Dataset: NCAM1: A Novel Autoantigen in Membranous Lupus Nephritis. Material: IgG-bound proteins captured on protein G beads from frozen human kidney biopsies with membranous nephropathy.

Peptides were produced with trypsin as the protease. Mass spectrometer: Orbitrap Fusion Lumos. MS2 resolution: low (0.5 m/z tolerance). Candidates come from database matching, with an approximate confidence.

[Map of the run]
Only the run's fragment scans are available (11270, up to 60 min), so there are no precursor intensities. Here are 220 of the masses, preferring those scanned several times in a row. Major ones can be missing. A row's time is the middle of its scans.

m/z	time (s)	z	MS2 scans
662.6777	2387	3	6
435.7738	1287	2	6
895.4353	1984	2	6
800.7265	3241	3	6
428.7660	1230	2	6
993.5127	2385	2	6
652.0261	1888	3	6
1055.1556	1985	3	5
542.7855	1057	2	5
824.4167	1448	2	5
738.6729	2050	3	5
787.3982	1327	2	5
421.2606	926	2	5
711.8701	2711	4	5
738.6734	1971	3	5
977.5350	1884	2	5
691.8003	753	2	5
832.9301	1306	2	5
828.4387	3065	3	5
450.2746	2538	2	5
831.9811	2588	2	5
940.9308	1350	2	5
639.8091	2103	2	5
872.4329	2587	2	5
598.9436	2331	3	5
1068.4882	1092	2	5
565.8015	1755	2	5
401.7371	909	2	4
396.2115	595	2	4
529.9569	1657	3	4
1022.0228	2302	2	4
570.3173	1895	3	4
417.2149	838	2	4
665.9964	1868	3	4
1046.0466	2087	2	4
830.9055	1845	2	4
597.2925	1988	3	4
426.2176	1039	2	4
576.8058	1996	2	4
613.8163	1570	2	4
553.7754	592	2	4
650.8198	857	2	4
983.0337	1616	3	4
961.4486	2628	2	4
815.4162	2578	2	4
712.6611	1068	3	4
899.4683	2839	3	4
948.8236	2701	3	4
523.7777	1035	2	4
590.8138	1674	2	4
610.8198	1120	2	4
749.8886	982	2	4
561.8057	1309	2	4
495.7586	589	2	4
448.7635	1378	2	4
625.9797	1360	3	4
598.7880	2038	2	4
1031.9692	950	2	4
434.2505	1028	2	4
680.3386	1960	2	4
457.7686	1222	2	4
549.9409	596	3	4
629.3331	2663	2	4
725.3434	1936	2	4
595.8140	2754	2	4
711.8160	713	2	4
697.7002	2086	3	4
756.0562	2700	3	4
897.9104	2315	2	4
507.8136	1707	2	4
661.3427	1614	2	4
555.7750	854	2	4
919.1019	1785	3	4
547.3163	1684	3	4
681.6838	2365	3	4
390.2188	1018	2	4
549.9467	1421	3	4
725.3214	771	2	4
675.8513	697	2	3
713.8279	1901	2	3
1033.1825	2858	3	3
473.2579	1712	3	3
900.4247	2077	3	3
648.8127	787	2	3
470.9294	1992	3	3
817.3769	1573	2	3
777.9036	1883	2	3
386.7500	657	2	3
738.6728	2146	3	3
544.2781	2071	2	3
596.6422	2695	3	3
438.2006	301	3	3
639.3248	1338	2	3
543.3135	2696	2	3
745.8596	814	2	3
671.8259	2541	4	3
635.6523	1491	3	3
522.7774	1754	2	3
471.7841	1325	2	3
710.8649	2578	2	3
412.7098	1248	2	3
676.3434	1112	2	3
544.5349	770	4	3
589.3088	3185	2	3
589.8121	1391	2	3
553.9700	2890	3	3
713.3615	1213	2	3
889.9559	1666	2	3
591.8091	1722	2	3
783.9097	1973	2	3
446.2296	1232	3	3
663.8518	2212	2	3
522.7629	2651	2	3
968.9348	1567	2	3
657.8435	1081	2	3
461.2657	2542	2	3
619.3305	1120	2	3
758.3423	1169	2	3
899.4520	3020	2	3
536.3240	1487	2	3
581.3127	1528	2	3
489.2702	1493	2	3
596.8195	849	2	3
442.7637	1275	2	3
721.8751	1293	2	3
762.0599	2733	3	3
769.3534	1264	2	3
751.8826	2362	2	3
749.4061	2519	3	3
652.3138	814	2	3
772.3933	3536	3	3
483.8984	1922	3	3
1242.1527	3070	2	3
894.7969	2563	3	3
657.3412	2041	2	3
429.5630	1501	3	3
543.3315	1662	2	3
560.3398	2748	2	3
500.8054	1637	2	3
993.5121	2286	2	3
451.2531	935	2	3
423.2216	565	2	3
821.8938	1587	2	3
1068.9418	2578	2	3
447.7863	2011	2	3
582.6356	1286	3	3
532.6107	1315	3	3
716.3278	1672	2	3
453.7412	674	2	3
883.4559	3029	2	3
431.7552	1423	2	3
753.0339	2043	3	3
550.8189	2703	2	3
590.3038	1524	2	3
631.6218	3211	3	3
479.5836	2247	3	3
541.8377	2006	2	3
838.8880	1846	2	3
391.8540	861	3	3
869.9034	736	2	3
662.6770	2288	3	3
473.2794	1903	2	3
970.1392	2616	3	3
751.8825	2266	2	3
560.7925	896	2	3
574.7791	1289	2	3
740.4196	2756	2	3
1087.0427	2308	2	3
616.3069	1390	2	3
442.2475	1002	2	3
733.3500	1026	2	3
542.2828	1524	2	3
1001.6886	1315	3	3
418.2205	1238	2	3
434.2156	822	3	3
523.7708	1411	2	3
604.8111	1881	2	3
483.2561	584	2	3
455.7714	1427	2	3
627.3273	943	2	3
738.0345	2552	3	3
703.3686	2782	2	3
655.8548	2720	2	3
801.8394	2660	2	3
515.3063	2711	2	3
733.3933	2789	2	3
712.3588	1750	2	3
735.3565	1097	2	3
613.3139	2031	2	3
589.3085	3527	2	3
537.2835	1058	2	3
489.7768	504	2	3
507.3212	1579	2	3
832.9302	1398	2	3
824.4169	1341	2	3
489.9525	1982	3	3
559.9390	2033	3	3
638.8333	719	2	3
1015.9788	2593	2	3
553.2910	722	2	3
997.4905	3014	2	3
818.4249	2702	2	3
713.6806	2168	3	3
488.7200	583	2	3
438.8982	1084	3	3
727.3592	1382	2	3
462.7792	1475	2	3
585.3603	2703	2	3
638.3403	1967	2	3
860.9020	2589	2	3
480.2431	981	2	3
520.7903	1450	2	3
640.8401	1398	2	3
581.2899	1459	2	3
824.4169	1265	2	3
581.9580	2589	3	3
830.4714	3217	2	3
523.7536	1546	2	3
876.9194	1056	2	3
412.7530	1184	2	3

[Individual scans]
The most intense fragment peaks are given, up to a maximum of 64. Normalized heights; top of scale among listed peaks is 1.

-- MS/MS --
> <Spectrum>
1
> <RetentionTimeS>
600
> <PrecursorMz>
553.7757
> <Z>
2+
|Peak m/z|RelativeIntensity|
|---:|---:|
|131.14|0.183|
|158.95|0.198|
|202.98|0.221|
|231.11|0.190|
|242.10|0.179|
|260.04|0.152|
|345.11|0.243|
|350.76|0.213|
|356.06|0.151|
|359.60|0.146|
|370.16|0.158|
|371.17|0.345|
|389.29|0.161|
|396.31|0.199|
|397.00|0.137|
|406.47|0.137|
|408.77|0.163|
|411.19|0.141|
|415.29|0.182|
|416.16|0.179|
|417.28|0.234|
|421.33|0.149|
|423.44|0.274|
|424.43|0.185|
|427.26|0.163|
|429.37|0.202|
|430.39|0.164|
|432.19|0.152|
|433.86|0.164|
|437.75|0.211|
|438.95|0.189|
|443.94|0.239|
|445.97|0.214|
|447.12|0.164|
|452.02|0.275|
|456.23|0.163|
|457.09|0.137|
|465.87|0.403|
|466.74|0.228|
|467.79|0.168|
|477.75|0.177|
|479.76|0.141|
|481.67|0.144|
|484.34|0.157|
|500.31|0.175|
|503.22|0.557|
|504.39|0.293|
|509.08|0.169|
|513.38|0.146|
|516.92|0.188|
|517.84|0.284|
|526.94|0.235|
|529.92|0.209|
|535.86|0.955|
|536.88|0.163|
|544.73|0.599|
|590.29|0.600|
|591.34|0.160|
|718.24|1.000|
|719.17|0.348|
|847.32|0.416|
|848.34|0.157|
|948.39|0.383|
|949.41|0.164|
Suggested sequence: SATEQSGTGIR
ID confidence: 0.99
Protein: Apoptosis-inducing factor 1, mitochondrial (AIFM1, O95831)
Annotated peaks: {"158.95": "b2", "242.10": "b3-18", "260.04": "b3", "345.11": "y3", "359.60": "y7^2", "503.22": "y5", "544.73": "parent-18^2", "590.29": "y6", "591.34": "y6 M+1", "718.24": "y7", "719.17": "y7 M+1", "847.32": "y8", "848.34": "y8 M+1", "948.39": "y9", "949.41": "y9 M+1"}

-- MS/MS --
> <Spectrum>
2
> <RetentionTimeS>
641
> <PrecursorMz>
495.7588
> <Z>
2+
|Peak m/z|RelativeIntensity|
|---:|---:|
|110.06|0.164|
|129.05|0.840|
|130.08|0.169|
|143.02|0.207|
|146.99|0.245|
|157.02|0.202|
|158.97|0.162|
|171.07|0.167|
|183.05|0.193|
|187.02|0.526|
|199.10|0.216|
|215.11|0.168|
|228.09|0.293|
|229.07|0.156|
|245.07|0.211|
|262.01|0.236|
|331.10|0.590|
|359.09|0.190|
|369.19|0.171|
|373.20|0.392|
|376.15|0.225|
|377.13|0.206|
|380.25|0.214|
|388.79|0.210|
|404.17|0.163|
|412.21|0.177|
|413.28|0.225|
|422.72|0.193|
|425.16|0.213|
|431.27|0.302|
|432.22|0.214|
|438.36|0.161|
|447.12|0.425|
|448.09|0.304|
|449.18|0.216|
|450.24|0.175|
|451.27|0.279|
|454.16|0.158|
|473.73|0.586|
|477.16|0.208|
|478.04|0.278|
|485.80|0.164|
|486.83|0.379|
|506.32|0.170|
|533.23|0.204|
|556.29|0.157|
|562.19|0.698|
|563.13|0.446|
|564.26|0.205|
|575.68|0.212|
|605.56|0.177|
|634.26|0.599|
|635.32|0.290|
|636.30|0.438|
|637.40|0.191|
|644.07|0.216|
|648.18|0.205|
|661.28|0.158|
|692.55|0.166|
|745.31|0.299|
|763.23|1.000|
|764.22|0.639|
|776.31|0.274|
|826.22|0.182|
Suggested sequence: AGVETTTPSK
ID confidence: 0.99
Protein: Immunoglobulin lambda constant 2 (IGLC2, P0DOY2) (or a close relative)
Annotated peaks: {"129.05": "b2 or y1-18", "146.99": "y1", "228.09": "b3", "331.10": "y3", "486.83": "parent-18^2", "533.23": "y5", "634.26": "y6", "635.32": "y6 M+1", "745.31": "y7-18", "763.23": "y7", "764.22": "y7 M+1", "826.22": "b9-18"}

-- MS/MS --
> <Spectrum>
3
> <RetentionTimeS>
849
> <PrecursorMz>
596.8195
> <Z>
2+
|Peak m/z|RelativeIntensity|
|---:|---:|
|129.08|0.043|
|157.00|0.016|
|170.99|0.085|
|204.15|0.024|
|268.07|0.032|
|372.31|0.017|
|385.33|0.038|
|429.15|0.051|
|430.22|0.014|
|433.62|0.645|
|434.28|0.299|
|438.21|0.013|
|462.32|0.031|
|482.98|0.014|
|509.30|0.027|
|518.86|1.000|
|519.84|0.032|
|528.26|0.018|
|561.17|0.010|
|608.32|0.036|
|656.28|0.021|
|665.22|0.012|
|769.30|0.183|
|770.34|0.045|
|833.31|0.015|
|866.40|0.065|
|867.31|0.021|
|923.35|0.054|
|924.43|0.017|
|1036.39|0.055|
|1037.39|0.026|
Suggested sequence: REFQLGESVK
ID confidence: 0.99
Protein: Guanine nucleotide-binding protein subunit alpha-13 (GNA13, Q14344)
Annotated peaks: {"268.07": "b2-18", "433.62": "b3", "462.32": "y4", "518.86": "y9^2", "656.28": "b5-18", "1036.39": "y9", "1037.39": "y9 M+1"}

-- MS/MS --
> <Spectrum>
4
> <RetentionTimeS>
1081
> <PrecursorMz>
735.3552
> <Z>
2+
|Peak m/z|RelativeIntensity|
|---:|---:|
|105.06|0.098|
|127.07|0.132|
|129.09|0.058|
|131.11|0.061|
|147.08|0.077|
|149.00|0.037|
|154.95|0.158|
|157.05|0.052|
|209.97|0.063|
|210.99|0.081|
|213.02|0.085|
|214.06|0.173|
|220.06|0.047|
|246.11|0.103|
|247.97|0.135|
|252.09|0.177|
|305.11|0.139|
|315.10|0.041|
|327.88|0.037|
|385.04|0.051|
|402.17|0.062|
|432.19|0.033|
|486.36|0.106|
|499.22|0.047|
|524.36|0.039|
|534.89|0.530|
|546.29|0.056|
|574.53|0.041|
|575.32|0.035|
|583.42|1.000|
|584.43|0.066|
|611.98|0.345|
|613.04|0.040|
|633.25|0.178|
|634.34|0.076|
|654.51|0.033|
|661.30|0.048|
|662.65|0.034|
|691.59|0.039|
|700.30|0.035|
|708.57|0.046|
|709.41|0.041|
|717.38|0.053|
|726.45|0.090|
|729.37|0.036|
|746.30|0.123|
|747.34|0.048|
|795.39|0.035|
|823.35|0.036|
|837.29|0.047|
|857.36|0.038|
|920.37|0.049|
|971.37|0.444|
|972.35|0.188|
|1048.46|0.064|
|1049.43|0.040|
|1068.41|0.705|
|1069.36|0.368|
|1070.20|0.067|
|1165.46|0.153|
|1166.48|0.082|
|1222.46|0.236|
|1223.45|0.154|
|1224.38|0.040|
Suggested sequence: SC(cam)GPPPQLSNGEVK
ID confidence: 0.99
Protein: Complement factor H-related protein 5 (CFHR5, Q9BXR6)
Annotated peaks: {"129.09": "y1-18", "147.08": "y1", "220.06": "a2", "246.11": "y2", "247.97": "b2", "305.11": "b3", "402.17": "b4", "432.19": "y4", "486.36": "y9^2", "499.22": "b5", "534.89": "y10^2", "546.29": "y5", "583.42": "y11^2", "611.98": "y12^2", "633.25": "y6", "634.34": "y6 M+1", "726.45": "parent-18^2", "729.37": "y7-17", "746.30": "y7", "747.34": "y7 M+1", "837.29": "b8", "857.36": "y8-17", "971.37": "y9", "972.35": "y9 M+1", "1068.41": "y10", "1069.36": "y10 M+1", "1165.46": "y11", "1166.48": "y11 M+1", "1222.46": "y12", "1223.45": "y12 M+1"}

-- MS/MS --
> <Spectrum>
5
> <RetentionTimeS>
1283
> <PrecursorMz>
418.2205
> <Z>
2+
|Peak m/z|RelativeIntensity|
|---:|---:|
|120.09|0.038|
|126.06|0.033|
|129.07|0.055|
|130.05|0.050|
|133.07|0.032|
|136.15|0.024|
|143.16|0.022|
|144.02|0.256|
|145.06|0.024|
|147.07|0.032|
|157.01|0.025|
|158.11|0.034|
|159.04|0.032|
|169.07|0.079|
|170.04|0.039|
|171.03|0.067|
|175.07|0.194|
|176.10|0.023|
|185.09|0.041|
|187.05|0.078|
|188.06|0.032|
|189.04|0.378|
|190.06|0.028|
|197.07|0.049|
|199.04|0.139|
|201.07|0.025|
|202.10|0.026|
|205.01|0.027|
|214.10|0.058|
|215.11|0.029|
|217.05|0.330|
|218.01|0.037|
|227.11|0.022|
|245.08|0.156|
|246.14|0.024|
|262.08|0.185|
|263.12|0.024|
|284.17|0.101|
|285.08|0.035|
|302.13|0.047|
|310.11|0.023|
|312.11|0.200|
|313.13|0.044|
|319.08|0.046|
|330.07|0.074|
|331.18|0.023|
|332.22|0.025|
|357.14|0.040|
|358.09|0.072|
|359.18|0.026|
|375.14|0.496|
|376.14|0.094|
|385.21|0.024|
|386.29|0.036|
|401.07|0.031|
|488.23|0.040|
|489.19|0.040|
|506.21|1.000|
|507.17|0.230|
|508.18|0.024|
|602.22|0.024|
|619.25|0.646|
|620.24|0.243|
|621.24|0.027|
Suggested sequence: DTLMISR
ID confidence: 0.99
Protein: Immunoglobulin gamma-1 heavy chain (P0DOX5) (or a close relative)
Annotated peaks: {"157.01": "y1-18", "175.07": "y1", "189.04": "a2", "199.04": "b2-18", "217.05": "b2", "245.08": "y2-17", "262.08": "y2", "302.13": "a3", "312.11": "b3-18", "330.07": "b3", "357.14": "y3-18", "375.14": "y3", "376.14": "y3 M+1", "488.23": "y4-18", "506.21": "y4", "507.17": "y4 M+1", "602.22": "y5-17", "619.25": "y5", "620.24": "y5 M+1"}

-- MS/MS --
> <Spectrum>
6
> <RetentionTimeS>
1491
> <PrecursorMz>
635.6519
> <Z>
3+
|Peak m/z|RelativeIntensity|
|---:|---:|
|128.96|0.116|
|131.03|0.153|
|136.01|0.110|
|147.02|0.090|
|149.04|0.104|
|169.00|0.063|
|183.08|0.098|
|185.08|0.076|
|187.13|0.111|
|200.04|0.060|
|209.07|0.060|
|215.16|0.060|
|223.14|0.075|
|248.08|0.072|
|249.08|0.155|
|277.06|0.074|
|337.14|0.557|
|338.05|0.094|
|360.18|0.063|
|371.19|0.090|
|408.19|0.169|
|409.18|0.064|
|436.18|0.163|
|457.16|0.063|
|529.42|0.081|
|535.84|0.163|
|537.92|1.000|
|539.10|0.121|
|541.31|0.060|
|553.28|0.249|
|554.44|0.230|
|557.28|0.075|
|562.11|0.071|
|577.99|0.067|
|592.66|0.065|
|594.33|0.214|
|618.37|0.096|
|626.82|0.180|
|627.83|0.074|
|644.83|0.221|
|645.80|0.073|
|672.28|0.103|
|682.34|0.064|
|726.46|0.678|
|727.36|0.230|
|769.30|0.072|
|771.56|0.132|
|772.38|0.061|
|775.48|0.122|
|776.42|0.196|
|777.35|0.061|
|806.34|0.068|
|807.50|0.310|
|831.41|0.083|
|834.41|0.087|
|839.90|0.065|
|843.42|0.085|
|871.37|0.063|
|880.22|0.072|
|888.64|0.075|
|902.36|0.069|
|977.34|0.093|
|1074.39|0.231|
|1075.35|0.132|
Suggested sequence: EPQVYTLPPSREEMTK
ID confidence: 0.99
Protein: Immunoglobulin heavy constant gamma 3 (IGHG3, P01860) (or a close relative)
Annotated peaks: {"136.01": "Imm-Y", "147.02": "y1", "209.07": "b2-18", "248.08": "y2", "337.14": "b3-18", "436.18": "b4-18", "537.92": "y9^2", "594.33": "y10^2", "644.83": "y11^2", "726.46": "y12^2", "831.41": "b7", "839.90": "y14^2", "888.64": "y15^2", "977.34": "y8", "1074.39": "y9", "1075.35": "y9 M+1"}

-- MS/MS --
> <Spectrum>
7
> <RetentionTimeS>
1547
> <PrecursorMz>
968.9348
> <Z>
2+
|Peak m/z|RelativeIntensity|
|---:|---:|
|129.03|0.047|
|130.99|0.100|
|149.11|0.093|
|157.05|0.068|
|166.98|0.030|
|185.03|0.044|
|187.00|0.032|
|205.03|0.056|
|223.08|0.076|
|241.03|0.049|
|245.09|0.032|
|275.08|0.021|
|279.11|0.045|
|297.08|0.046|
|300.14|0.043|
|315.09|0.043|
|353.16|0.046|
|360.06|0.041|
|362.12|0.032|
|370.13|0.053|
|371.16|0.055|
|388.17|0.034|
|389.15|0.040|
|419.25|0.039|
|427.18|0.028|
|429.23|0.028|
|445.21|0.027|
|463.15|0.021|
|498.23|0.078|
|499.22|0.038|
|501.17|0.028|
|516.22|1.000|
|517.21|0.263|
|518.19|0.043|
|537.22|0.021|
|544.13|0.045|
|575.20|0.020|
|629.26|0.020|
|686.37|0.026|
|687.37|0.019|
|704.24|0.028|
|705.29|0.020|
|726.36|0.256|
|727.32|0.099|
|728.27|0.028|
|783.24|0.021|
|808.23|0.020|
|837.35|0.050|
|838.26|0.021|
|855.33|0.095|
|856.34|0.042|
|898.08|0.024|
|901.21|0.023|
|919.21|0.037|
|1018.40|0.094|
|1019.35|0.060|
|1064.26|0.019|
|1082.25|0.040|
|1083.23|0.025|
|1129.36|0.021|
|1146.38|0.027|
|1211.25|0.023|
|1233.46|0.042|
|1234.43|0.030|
Suggested sequence: AIDEDC(cam)SQYEPIPGSQK
ID confidence: 0.99
Protein: Complement component C8 alpha chain (C8A, P07357)
Annotated peaks: {"129.03": "y1-18", "157.05": "a2", "166.98": "b2-18", "185.03": "b2", "275.08": "y2", "300.14": "b3", "362.12": "y3", "429.23": "b4", "498.23": "y5-18", "516.22": "y5", "517.21": "y5 M+1", "544.13": "b5", "629.26": "y6", "704.24": "b6", "726.36": "y7", "727.32": "y7 M+1", "837.35": "y8-18", "855.33": "y8", "856.34": "y8 M+1", "901.21": "b8-18", "919.21": "b8", "1018.40": "y9", "1019.35": "y9 M+1", "1064.26": "b9-18", "1082.25": "b9", "1083.23": "b9 M+1", "1211.25": "b10", "1233.46": "y11", "1234.43": "y11 M+1"}

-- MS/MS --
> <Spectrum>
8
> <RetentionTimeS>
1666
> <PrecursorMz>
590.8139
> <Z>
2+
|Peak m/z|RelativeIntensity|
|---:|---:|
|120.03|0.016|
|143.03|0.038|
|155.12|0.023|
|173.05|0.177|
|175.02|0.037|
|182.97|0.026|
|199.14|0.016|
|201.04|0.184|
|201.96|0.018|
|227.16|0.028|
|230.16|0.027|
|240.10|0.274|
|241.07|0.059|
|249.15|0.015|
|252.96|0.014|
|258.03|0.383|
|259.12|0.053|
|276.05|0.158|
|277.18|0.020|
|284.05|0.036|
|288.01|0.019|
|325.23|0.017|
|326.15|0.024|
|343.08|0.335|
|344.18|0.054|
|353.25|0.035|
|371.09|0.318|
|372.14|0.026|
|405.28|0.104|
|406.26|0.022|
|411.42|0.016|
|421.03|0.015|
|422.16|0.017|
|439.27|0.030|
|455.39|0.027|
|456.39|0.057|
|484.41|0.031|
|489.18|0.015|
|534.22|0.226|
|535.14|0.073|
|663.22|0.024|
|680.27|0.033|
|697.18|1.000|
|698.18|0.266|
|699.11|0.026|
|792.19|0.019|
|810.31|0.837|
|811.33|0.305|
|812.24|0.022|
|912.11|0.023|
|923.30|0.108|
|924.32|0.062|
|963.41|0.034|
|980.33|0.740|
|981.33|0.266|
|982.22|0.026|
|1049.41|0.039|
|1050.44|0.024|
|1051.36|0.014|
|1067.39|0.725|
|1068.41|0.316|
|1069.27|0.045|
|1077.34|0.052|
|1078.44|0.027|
Suggested sequence: ISGLIYEETR
ID confidence: 0.99
Protein: Histone H4 (H4C1, P62805)
Annotated peaks: {"173.05": "a2", "175.02": "y1", "182.97": "b2-18", "201.04": "b2", "230.16": "a3", "240.10": "b3-18", "258.03": "b3", "276.05": "y2", "343.08": "a4", "353.25": "b4-18", "371.09": "b4", "372.14": "b4 M+1", "405.28": "y3", "406.26": "y3 M+1", "534.22": "y4", "535.14": "y4 M+1", "680.27": "y5-17", "697.18": "y5", "698.18": "y5 M+1", "810.31": "y6", "811.33": "y6 M+1", "923.30": "y7", "924.32": "y7 M+1", "963.41": "y8-17", "980.33": "y8", "981.33": "y8 M+1", "1049.41": "y9-18", "1067.39": "y9", "1068.41": "y9 M+1"}

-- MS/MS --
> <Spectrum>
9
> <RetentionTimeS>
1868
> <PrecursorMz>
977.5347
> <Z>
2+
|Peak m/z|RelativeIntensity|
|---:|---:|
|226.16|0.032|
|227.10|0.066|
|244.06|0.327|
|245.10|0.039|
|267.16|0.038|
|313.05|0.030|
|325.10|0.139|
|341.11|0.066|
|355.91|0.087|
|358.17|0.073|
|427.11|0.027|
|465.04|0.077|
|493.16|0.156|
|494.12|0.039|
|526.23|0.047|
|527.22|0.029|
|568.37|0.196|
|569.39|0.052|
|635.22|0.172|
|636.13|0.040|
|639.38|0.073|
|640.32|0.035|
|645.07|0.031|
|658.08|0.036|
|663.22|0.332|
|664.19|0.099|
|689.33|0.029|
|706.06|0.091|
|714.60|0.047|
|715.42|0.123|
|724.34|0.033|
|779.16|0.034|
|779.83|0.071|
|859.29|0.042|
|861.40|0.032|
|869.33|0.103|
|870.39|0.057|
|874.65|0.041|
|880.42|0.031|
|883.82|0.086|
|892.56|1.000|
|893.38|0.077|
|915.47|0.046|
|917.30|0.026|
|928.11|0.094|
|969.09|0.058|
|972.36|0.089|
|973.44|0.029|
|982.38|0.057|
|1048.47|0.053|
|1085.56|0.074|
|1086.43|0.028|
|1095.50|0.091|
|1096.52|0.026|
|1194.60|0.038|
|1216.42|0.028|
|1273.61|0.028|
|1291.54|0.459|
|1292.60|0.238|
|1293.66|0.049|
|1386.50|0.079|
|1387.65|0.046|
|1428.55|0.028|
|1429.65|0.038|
Suggested sequence: VAPEEHPVLLTEAPLNPK
ID confidence: 0.99
Protein: Actin, cytoplasmic 2 (ACTG1, P63261) (or a close relative)
Annotated peaks: {"226.16": "y2-18", "227.10": "y2-17", "244.06": "y2", "341.11": "y3-17", "358.17": "y3", "526.23": "b5", "568.37": "y5", "569.39": "y5 M+1", "635.22": "a6", "639.38": "y6", "640.32": "y6 M+1", "645.07": "b6-18", "663.22": "b6", "664.19": "b6 M+1", "706.06": "y13-18^2", "859.29": "b8", "869.33": "y8", "870.39": "y8 M+1", "892.56": "y16^2", "928.11": "y17^2", "972.36": "b9", "973.44": "b9 M+1", "982.38": "y9", "1085.56": "b10", "1086.43": "b10 M+1", "1095.50": "y10", "1096.52": "y10 M+1", "1194.60": "y11", "1273.61": "y12-18", "1291.54": "y12", "1292.60": "y12 M+1", "1386.50": "b13", "1387.65": "b13 M+1"}

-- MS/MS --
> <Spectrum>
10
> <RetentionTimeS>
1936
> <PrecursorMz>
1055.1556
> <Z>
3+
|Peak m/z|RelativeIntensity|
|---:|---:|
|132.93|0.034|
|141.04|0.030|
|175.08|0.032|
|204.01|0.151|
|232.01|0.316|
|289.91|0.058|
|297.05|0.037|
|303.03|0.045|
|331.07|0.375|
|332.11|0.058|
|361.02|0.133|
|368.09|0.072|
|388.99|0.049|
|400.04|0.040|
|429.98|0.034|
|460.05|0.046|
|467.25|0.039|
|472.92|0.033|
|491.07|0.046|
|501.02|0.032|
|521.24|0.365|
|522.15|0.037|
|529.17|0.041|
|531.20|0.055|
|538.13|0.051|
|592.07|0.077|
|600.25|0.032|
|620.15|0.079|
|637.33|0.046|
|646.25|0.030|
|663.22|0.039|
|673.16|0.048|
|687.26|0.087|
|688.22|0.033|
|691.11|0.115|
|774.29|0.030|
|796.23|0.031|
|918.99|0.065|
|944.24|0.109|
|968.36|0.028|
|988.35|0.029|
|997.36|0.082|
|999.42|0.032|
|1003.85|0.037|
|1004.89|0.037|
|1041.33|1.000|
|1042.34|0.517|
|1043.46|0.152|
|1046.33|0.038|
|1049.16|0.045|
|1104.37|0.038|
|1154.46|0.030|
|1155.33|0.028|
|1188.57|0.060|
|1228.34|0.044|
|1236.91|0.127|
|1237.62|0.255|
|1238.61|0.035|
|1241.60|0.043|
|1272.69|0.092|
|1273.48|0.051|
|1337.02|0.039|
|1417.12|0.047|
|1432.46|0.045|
Suggested sequence: C(cam)AVC(cam)EAPAQAVAVHSQDQSIPPC(cam)PQTWR
ID confidence: 0.99
Protein: Collagen alpha-4(IV) chain (COL4A4, P53420)
Annotated peaks: {"132.93": "a1", "175.08": "y1", "204.01": "a2", "232.01": "b2", "303.03": "a3", "331.07": "b3", "361.02": "y2", "491.07": "b4", "521.24": "y8^2", "592.07": "a5", "620.15": "b5", "673.16": "b6-18", "687.26": "y5", "688.22": "y5 M+1", "691.11": "b6", "918.99": "y15^2", "944.24": "y7", "968.36": "y16^2", "997.36": "b19-17^2 or b27^3", "1003.85": "y17^2", "1041.33": "y8", "1042.34": "y8 M+1", "1154.46": "y9", "1188.57": "y21^2", "1228.34": "b12", "1236.91": "y22^2", "1241.60": "y10", "1272.69": "y23^2", "1337.02": "y24^2", "1417.12": "y25^2"}

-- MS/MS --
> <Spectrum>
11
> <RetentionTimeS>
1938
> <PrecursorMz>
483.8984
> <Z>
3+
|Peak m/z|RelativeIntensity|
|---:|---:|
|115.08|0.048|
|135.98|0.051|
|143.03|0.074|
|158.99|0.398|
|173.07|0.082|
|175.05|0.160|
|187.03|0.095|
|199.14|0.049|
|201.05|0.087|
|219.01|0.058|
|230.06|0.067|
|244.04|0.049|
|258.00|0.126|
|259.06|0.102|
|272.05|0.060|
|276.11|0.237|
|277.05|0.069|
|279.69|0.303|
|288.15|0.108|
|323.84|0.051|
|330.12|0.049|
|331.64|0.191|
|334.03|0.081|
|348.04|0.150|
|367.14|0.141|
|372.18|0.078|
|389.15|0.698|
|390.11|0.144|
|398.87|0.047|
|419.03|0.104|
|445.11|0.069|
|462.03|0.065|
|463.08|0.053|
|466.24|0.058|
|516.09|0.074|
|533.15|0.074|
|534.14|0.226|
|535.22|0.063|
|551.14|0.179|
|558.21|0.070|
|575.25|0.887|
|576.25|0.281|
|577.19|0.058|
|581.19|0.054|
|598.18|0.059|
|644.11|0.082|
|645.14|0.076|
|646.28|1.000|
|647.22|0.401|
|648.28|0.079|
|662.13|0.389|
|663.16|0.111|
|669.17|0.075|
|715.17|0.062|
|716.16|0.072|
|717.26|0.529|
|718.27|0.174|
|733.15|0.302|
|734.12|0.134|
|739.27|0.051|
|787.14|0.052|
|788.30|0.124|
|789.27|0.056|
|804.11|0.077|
Suggested sequence: AEM(ox)ADQAAAWLTR
ID confidence: 0.99
Protein: Complement C4-B (C4B, P0C0L5)
Annotated peaks: {"158.99": "Imm-W", "173.07": "a2", "175.05": "y1", "201.05": "b2", "258.00": "y2-18", "276.11": "y2", "288.15": "y4^2", "330.12": "b3-18", "331.64": "b6^2", "348.04": "b3", "367.14": "b7^2", "372.18": "y3-17", "389.15": "y3", "390.11": "y3 M+1", "419.03": "b4", "534.14": "b5", "535.22": "b5 M+1", "558.21": "y4-17", "575.25": "y4", "576.25": "y4 M+1", "644.11": "b6-18", "646.28": "y5", "647.22": "y5 M+1", "662.13": "b6", "663.16": "b6 M+1", "715.17": "b7-18", "716.16": "b7-17", "717.26": "y6", "718.27": "y6 M+1", "733.15": "b7", "734.12": "b7 M+1", "788.30": "y7", "789.27": "y7 M+1"}

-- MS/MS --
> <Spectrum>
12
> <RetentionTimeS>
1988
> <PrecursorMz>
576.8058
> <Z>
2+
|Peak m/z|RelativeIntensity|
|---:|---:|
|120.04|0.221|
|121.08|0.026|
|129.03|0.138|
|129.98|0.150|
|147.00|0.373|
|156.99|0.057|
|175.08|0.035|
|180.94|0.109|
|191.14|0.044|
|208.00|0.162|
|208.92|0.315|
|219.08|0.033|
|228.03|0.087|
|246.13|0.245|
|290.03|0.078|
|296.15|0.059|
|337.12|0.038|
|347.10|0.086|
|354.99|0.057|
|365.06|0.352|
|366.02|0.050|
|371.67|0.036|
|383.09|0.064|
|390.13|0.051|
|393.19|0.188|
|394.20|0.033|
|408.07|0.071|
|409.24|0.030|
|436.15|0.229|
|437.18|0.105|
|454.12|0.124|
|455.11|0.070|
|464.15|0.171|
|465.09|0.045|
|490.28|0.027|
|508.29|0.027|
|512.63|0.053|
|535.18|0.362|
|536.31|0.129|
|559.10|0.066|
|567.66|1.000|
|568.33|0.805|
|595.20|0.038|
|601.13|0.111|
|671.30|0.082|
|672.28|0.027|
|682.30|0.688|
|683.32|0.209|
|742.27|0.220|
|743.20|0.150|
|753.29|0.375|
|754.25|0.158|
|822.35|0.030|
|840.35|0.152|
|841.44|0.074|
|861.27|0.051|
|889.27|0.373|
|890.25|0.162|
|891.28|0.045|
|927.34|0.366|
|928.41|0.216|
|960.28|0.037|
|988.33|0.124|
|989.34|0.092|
Suggested sequence: QPSSAFAAFVK
ID confidence: 0.99
Protein: Complement C3 (C3, P01024)
Annotated peaks: {"120.04": "Imm-F", "129.03": "y1-18", "129.98": "y1-17", "147.00": "y1", "208.00": "b2-18", "208.92": "b2-17", "228.03": "y2-18", "246.13": "y2", "296.15": "b3-17", "383.09": "b4-17", "393.19": "y3", "394.20": "y3 M+1", "454.12": "b5-17", "464.15": "y4", "465.09": "y4 M+1", "512.63": "y10^2", "535.18": "y5", "536.31": "y5 M+1", "567.66": "parent-18^2", "601.13": "b6-17", "671.30": "b7-18", "682.30": "y6", "683.32": "y6 M+1", "742.27": "b8-18", "753.29": "y7", "754.25": "y7 M+1", "822.35": "y8-18", "840.35": "y8", "841.44": "y8 M+1", "889.27": "b9-18", "927.34": "y9", "928.41": "y9 M+1", "988.33": "b10-18"}

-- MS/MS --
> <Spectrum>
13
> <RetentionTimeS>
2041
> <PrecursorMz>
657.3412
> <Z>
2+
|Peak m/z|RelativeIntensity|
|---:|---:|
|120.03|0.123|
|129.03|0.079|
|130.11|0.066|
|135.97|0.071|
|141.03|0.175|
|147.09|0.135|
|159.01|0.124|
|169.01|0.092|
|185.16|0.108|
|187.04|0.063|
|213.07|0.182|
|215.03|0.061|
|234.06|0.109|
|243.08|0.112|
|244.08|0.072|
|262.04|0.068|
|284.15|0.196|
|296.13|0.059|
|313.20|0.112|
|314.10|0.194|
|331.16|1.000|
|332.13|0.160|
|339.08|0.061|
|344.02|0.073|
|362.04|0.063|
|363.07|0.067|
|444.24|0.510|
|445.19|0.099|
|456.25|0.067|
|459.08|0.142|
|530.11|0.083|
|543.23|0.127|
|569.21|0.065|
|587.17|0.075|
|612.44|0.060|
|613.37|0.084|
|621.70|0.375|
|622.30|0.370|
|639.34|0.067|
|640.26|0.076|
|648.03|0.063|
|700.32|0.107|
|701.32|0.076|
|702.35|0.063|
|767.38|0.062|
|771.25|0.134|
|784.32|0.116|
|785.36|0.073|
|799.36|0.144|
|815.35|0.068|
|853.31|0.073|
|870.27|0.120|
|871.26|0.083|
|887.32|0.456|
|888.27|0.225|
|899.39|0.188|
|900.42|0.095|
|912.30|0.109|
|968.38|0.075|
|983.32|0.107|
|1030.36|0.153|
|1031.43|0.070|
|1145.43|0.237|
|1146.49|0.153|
Suggested sequence: APDMDQLVLPSK
ID confidence: 0.99
Protein: Mitochondrial amidoxime reducing component 2 (MTARC2, Q969Z3)
Annotated peaks: {"129.03": "y1-18", "141.03": "a2", "147.09": "y1", "169.01": "b2", "234.06": "y2", "284.15": "b3", "314.10": "y3-17", "331.16": "y3", "444.24": "y4", "445.19": "y4 M+1", "530.11": "b5", "543.23": "y5", "621.70": "y11^2", "639.34": "y6-17", "640.26": "b6-18", "767.38": "y7-17", "771.25": "b7", "784.32": "y7", "785.36": "y7 M+1", "853.31": "b8-17", "870.27": "b8", "871.26": "b8 M+1", "899.39": "y8", "900.42": "y8 M+1", "983.32": "b9", "1030.36": "y9", "1031.43": "y9 M+1", "1145.43": "y10", "1146.49": "y10 M+1"}

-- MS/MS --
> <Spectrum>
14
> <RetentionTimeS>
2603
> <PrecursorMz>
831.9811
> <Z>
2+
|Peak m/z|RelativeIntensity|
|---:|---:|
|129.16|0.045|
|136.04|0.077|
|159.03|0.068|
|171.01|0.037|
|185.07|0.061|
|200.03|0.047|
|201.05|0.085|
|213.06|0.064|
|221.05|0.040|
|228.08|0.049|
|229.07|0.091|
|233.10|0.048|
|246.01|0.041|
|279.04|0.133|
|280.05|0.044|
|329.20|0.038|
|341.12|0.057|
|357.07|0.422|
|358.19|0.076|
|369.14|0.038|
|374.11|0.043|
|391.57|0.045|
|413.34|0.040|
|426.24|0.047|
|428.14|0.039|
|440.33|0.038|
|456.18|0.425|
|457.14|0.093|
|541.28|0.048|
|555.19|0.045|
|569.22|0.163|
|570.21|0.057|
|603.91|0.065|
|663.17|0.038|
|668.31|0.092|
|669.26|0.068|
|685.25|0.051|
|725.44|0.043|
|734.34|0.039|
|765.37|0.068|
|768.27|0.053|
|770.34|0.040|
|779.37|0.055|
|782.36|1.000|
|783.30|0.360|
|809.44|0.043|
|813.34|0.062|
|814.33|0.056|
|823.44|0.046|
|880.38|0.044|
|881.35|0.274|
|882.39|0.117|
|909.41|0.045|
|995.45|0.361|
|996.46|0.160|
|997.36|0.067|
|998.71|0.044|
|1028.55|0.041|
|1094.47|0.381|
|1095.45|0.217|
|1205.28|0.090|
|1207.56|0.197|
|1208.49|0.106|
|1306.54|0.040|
Suggested sequence: DIQVIVNVPPTIQAR
ID confidence: 0.99
Protein: Neural cell adhesion molecule 1 (NCAM1, P13591)
Annotated peaks: {"201.05": "a2", "228.08": "y2-18", "229.07": "b2 or y2-17", "246.01": "y2", "329.20": "a3", "357.07": "b3", "358.19": "b3 M+1", "374.11": "y3", "428.14": "a4", "456.18": "b4", "457.14": "b4 M+1", "541.28": "a5", "569.22": "b5", "668.31": "b6", "685.25": "y6", "782.36": "y7", "783.30": "y7 M+1", "881.35": "y8 or b8", "995.45": "y9", "996.46": "y9 M+1", "1094.47": "y10", "1095.45": "y10 M+1", "1207.56": "y11", "1208.49": "y11 M+1"}

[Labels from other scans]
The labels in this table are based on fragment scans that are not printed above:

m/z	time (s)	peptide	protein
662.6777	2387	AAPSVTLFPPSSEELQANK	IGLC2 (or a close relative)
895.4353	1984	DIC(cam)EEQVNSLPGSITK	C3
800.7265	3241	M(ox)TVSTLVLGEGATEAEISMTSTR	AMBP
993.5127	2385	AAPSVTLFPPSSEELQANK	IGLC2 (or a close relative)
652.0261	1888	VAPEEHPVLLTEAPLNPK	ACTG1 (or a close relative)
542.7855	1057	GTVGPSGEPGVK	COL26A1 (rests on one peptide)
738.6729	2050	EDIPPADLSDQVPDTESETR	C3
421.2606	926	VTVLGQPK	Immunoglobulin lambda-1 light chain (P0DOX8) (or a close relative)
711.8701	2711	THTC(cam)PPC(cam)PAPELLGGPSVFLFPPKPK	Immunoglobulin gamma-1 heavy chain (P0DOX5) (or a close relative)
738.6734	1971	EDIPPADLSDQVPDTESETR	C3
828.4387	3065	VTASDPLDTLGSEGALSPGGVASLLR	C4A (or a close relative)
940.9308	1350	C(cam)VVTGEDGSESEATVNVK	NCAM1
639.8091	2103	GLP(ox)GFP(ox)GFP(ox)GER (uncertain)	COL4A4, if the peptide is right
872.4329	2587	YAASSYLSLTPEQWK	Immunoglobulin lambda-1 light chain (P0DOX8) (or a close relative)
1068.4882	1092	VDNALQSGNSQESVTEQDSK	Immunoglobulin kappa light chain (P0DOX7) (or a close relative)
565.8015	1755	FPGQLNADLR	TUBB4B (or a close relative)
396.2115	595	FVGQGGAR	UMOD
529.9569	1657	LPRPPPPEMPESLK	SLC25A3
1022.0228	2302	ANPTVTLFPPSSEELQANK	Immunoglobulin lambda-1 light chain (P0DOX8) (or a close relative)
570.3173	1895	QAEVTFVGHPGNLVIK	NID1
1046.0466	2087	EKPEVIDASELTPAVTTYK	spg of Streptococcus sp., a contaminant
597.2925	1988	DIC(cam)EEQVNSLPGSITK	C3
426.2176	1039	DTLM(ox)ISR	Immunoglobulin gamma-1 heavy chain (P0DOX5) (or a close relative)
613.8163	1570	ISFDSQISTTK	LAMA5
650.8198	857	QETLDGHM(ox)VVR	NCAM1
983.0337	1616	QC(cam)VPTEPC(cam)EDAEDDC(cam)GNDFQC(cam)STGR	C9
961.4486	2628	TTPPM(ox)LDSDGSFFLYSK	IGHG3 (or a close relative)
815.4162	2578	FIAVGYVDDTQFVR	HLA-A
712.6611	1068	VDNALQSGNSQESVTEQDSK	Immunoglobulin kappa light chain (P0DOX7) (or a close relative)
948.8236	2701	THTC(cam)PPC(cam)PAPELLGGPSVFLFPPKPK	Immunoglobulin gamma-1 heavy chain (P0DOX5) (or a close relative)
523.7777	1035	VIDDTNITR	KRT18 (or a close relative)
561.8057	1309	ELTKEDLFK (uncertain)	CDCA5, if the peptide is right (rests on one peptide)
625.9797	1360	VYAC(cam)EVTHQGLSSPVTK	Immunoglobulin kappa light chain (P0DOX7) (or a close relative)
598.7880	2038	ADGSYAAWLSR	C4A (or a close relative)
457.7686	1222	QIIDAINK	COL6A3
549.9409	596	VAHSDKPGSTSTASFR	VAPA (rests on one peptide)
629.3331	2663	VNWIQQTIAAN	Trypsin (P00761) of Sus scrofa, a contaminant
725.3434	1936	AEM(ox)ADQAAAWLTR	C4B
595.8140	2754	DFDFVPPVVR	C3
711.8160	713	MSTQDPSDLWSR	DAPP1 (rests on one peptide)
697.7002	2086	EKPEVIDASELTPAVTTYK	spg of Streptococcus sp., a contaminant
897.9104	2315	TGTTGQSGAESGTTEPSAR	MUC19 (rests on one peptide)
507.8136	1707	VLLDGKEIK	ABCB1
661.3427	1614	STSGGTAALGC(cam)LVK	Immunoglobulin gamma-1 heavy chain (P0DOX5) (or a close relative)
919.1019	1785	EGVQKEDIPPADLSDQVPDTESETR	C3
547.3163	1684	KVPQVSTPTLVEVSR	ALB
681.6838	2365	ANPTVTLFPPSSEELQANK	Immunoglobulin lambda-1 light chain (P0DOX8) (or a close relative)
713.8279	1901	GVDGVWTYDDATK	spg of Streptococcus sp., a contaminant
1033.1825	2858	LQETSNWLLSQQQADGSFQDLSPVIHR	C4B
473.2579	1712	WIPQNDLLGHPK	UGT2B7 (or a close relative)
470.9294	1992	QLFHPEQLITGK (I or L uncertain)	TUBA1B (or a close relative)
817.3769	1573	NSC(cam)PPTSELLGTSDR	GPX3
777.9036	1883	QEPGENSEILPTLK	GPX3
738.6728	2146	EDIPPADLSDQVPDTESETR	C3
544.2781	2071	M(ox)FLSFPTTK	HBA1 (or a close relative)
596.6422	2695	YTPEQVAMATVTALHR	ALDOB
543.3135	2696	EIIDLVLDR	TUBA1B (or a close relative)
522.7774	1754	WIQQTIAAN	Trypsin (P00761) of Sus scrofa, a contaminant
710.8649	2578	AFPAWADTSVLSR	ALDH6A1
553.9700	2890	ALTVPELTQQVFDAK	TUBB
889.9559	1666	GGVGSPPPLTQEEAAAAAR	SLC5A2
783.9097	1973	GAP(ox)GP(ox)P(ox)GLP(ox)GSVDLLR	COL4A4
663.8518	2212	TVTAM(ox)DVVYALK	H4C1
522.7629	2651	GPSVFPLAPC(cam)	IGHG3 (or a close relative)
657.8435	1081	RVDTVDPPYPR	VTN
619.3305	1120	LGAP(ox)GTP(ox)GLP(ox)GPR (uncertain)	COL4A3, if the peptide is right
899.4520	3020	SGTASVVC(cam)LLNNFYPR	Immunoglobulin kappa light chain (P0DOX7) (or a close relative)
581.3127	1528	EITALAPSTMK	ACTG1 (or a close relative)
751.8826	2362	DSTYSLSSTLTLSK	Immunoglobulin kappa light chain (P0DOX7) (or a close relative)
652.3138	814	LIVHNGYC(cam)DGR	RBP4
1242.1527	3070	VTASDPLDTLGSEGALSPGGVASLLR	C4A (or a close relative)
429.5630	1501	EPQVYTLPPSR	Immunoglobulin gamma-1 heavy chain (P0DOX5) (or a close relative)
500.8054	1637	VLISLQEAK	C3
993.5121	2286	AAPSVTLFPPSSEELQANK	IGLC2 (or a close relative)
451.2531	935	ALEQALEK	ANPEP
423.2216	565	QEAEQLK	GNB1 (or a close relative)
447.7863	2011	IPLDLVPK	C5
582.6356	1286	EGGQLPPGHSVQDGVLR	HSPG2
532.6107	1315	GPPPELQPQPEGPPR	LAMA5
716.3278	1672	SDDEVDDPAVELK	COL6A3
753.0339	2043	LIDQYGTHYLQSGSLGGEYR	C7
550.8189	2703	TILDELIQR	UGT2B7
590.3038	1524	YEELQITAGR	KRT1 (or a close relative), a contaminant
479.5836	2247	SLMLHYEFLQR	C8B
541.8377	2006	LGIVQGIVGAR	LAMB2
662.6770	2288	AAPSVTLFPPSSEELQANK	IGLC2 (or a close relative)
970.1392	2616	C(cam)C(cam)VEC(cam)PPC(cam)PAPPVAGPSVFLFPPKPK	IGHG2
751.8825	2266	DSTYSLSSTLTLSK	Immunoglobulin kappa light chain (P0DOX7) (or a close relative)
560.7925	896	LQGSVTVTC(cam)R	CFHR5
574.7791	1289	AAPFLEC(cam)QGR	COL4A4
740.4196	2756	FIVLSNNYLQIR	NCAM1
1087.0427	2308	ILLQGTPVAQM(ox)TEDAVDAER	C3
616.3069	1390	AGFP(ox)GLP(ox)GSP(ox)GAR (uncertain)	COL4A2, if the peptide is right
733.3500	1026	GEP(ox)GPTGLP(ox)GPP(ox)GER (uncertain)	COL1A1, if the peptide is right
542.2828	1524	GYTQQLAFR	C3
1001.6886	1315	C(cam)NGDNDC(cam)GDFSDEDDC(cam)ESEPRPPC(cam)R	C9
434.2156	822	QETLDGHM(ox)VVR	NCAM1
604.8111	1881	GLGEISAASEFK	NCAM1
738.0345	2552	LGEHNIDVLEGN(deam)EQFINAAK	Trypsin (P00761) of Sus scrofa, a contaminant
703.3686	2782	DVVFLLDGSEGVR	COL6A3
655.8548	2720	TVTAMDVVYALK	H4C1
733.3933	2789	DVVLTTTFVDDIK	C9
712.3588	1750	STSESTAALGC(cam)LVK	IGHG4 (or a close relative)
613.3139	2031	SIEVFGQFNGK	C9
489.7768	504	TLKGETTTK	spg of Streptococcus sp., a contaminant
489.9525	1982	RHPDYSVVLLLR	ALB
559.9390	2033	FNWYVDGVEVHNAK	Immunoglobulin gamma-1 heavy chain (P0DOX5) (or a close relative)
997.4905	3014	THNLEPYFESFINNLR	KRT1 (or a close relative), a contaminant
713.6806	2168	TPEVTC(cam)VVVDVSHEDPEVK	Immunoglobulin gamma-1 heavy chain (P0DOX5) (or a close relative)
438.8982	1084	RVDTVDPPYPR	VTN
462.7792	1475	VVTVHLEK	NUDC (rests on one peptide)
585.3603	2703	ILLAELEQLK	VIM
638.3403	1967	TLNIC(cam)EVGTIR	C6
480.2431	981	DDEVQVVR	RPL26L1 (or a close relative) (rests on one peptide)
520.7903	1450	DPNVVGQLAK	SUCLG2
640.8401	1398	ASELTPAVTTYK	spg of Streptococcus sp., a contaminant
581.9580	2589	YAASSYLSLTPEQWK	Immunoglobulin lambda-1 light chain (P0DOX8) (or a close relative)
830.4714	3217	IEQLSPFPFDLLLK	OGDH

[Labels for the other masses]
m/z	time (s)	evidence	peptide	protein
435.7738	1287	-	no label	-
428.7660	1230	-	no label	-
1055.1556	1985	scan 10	C(cam)AVC(cam)EAPAQAVAVHSQDQSIPPC(cam)PQTWR	COL4A4
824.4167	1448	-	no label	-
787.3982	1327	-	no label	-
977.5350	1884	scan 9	VAPEEHPVLLTEAPLNPK	ACTG1 (or a close relative)
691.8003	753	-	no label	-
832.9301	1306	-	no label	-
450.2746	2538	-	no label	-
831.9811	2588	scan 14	DIQVIVNVPPTIQAR	NCAM1
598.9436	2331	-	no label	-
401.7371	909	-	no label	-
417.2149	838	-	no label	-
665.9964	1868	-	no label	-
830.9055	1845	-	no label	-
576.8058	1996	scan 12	QPSSAFAAFVK	C3
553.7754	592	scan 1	SATEQSGTGIR	AIFM1
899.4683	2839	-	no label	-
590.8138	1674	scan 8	ISGLIYEETR	H4C1
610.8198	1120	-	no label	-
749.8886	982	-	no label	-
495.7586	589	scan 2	AGVETTTPSK	IGLC2 (or a close relative)
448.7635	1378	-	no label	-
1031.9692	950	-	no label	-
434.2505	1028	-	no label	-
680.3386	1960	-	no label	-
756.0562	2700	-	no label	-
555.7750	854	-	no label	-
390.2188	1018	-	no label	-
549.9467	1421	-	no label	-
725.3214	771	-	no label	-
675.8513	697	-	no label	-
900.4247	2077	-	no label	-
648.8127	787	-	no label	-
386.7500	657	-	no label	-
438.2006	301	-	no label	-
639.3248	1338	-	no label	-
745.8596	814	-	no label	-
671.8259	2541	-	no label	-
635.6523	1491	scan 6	EPQVYTLPPSREEMTK	IGHG3 (or a close relative)
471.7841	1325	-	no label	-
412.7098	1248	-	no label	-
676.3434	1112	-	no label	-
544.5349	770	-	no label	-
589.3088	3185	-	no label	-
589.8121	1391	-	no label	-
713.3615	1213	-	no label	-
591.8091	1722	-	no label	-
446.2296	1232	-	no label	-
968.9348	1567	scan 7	AIDEDC(cam)SQYEPIPGSQK	C8A
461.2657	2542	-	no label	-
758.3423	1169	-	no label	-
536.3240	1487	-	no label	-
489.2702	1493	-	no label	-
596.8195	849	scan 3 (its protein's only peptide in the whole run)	REFQLGESVK	GNA13 (rests on one peptide)
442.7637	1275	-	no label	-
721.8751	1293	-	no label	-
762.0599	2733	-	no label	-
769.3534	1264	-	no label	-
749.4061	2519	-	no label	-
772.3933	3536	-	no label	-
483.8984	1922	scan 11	AEM(ox)ADQAAAWLTR	C4B
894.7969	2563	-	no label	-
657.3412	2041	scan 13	APDMDQLVLPSK	MTARC2
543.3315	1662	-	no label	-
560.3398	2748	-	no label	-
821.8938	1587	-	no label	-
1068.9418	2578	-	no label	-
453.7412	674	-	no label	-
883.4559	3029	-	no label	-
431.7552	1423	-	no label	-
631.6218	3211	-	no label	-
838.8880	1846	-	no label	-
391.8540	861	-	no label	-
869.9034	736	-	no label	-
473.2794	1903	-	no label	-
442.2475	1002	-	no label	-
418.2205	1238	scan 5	DTLMISR	Immunoglobulin gamma-1 heavy chain (P0DOX5) (or a close relative)
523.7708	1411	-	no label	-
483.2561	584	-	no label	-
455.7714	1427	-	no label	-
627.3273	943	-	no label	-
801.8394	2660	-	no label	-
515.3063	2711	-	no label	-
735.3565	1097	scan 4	SC(cam)GPPPQLSNGEVK	CFHR5
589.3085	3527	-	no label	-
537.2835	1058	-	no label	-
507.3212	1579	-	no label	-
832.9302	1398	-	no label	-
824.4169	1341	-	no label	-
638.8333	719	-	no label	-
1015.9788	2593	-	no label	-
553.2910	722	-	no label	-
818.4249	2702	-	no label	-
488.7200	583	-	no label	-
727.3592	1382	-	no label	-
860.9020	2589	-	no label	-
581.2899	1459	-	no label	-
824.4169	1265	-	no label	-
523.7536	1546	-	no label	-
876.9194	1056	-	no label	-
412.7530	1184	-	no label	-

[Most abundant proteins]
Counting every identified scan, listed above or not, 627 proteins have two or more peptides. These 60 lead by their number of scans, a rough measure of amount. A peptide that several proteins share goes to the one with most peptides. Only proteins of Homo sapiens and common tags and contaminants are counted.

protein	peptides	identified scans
Complement C3 (C3, P01024)	70	192
Immunoglobulin G-binding protein G (spg, P06654, Streptococcus sp.), a common contaminant	29	129
Basement membrane-specific heparan sulfate proteoglycan core protein (HSPG2, P98160)	86	114
Trypsin (P00761, Sus scrofa), a common contaminant	18	101
Low-density lipoprotein receptor-related protein 2 (LRP2, P98164)	75	97
Laminin subunit alpha-5 (LAMA5, O15230)	64	96
Myosin-9 (MYH9, P35579)	64	91
Immunoglobulin gamma-1 heavy chain (P0DOX5)	23	91
Collagen alpha-3(VI) chain (COL6A3, P12111)	65	90
Complement C4-A (C4A, P0C0L4)	37	89
Laminin subunit beta-2 (LAMB2, P55268)	48	76
Neural cell adhesion molecule 1 (NCAM1, P13591)	26	75
Complement C5 (C5, P01031)	44	72
Laminin subunit gamma-1 (LAMC1, P11047)	41	61
Immunoglobulin kappa light chain (P0DOX7) (or a close relative)	12	56
Keratin, type II cytoskeletal 1 (KRT1, P04264), a common contaminant	31	55
Albumin (ALB, P02768)	36	54
Fibrillin-1 (FBN1, P35555)	42	51
Actin, cytoplasmic 2 (ACTG1, P63261)	17	51
Cubilin (CUBN, O60494)	37	49
Agrin (AGRN, O00468)	42	48
Fibronectin (FN1, P02751)	36	48
Complement component C9 (C9, P02748)	21	47
Spectrin beta chain, non-erythrocytic 1 (SPTBN1, Q01082)	45	46
Spectrin alpha chain, non-erythrocytic 1 (SPTAN1, Q13813)	43	46
Keratin, type I cytoskeletal 10 (KRT10, P13645), a common contaminant	26	43
Complement component C7 (C7, P10643)	27	42
Sodium/potassium-transporting ATPase subunit alpha-1 (ATP1A1, P05023)	26	40
Alpha-actinin-4 (ACTN4, O43707)	32	39
Nidogen-1 (NID1, P14543)	26	37
Collagen alpha-1(VI) chain (COL6A1, P12109)	20	37
Aminopeptidase N (ANPEP, P15144)	28	35
Complement component C6 (C6, P13671)	24	35
Clathrin heavy chain 1 (CLTC, Q00610)	32	34
ATP synthase F(1) complex subunit alpha, mitochondrial (ATP5F1A, P25705)	21	34
Tubulin alpha-1B chain (TUBA1B, P68363) (or a close relative)	19	31
Apolipoprotein E (APOE, P02649)	18	30
Complement factor H-related protein 5 (CFHR5, Q9BXR6)	15	29
Immunoglobulin lambda-1 light chain (P0DOX8) (or a close relative)	6	29
Neprilysin (MME, P08473)	21	27
Endoplasmin (HSP90B1, P14625)	21	27
Vimentin (VIM, P08670)	19	27
Tubulin beta-4B chain (TUBB4B, P68371) (or a close relative)	17	27
Complement component C8 beta chain (C8B, P07358)	15	27
Keratin, type I cytoskeletal 9 (KRT9, P35527), a common contaminant	21	26
Collagen alpha-2(VI) chain (COL6A2, P12110)	17	26
Complement component C8 alpha chain (C8A, P07357)	14	26
Clusterin (CLU, P10909)	12	26
Trifunctional enzyme subunit alpha, mitochondrial (HADHA, P40939)	19	25
Collagen alpha-2(IV) chain (COL4A2, P08572)	15	25
Hemoglobin subunit beta (HBB, P68871)	10	25
Immunoglobulin lambda constant 2 (IGLC2, P0DOY2) (or a close relative)	2	25
Peroxisomal bifunctional enzyme (EHHADH, Q08426)	23	24
Apoptosis-inducing factor 1, mitochondrial (AIFM1, O95831)	16	24
Collagen alpha-4(IV) chain (COL4A4, P53420)	13	24
C4b-binding protein alpha chain (C4BPA, P04003)	17	23
Immunoglobulin heavy constant gamma 3 (IGHG3, P01860)	8	23
Histone H2B type 1-D (H2BC5, P58876) (or a close relative)	5	23
Plectin (PLEC, Q15149)	22	22
Prelamin-A/C (LMNA, P02545)	18	22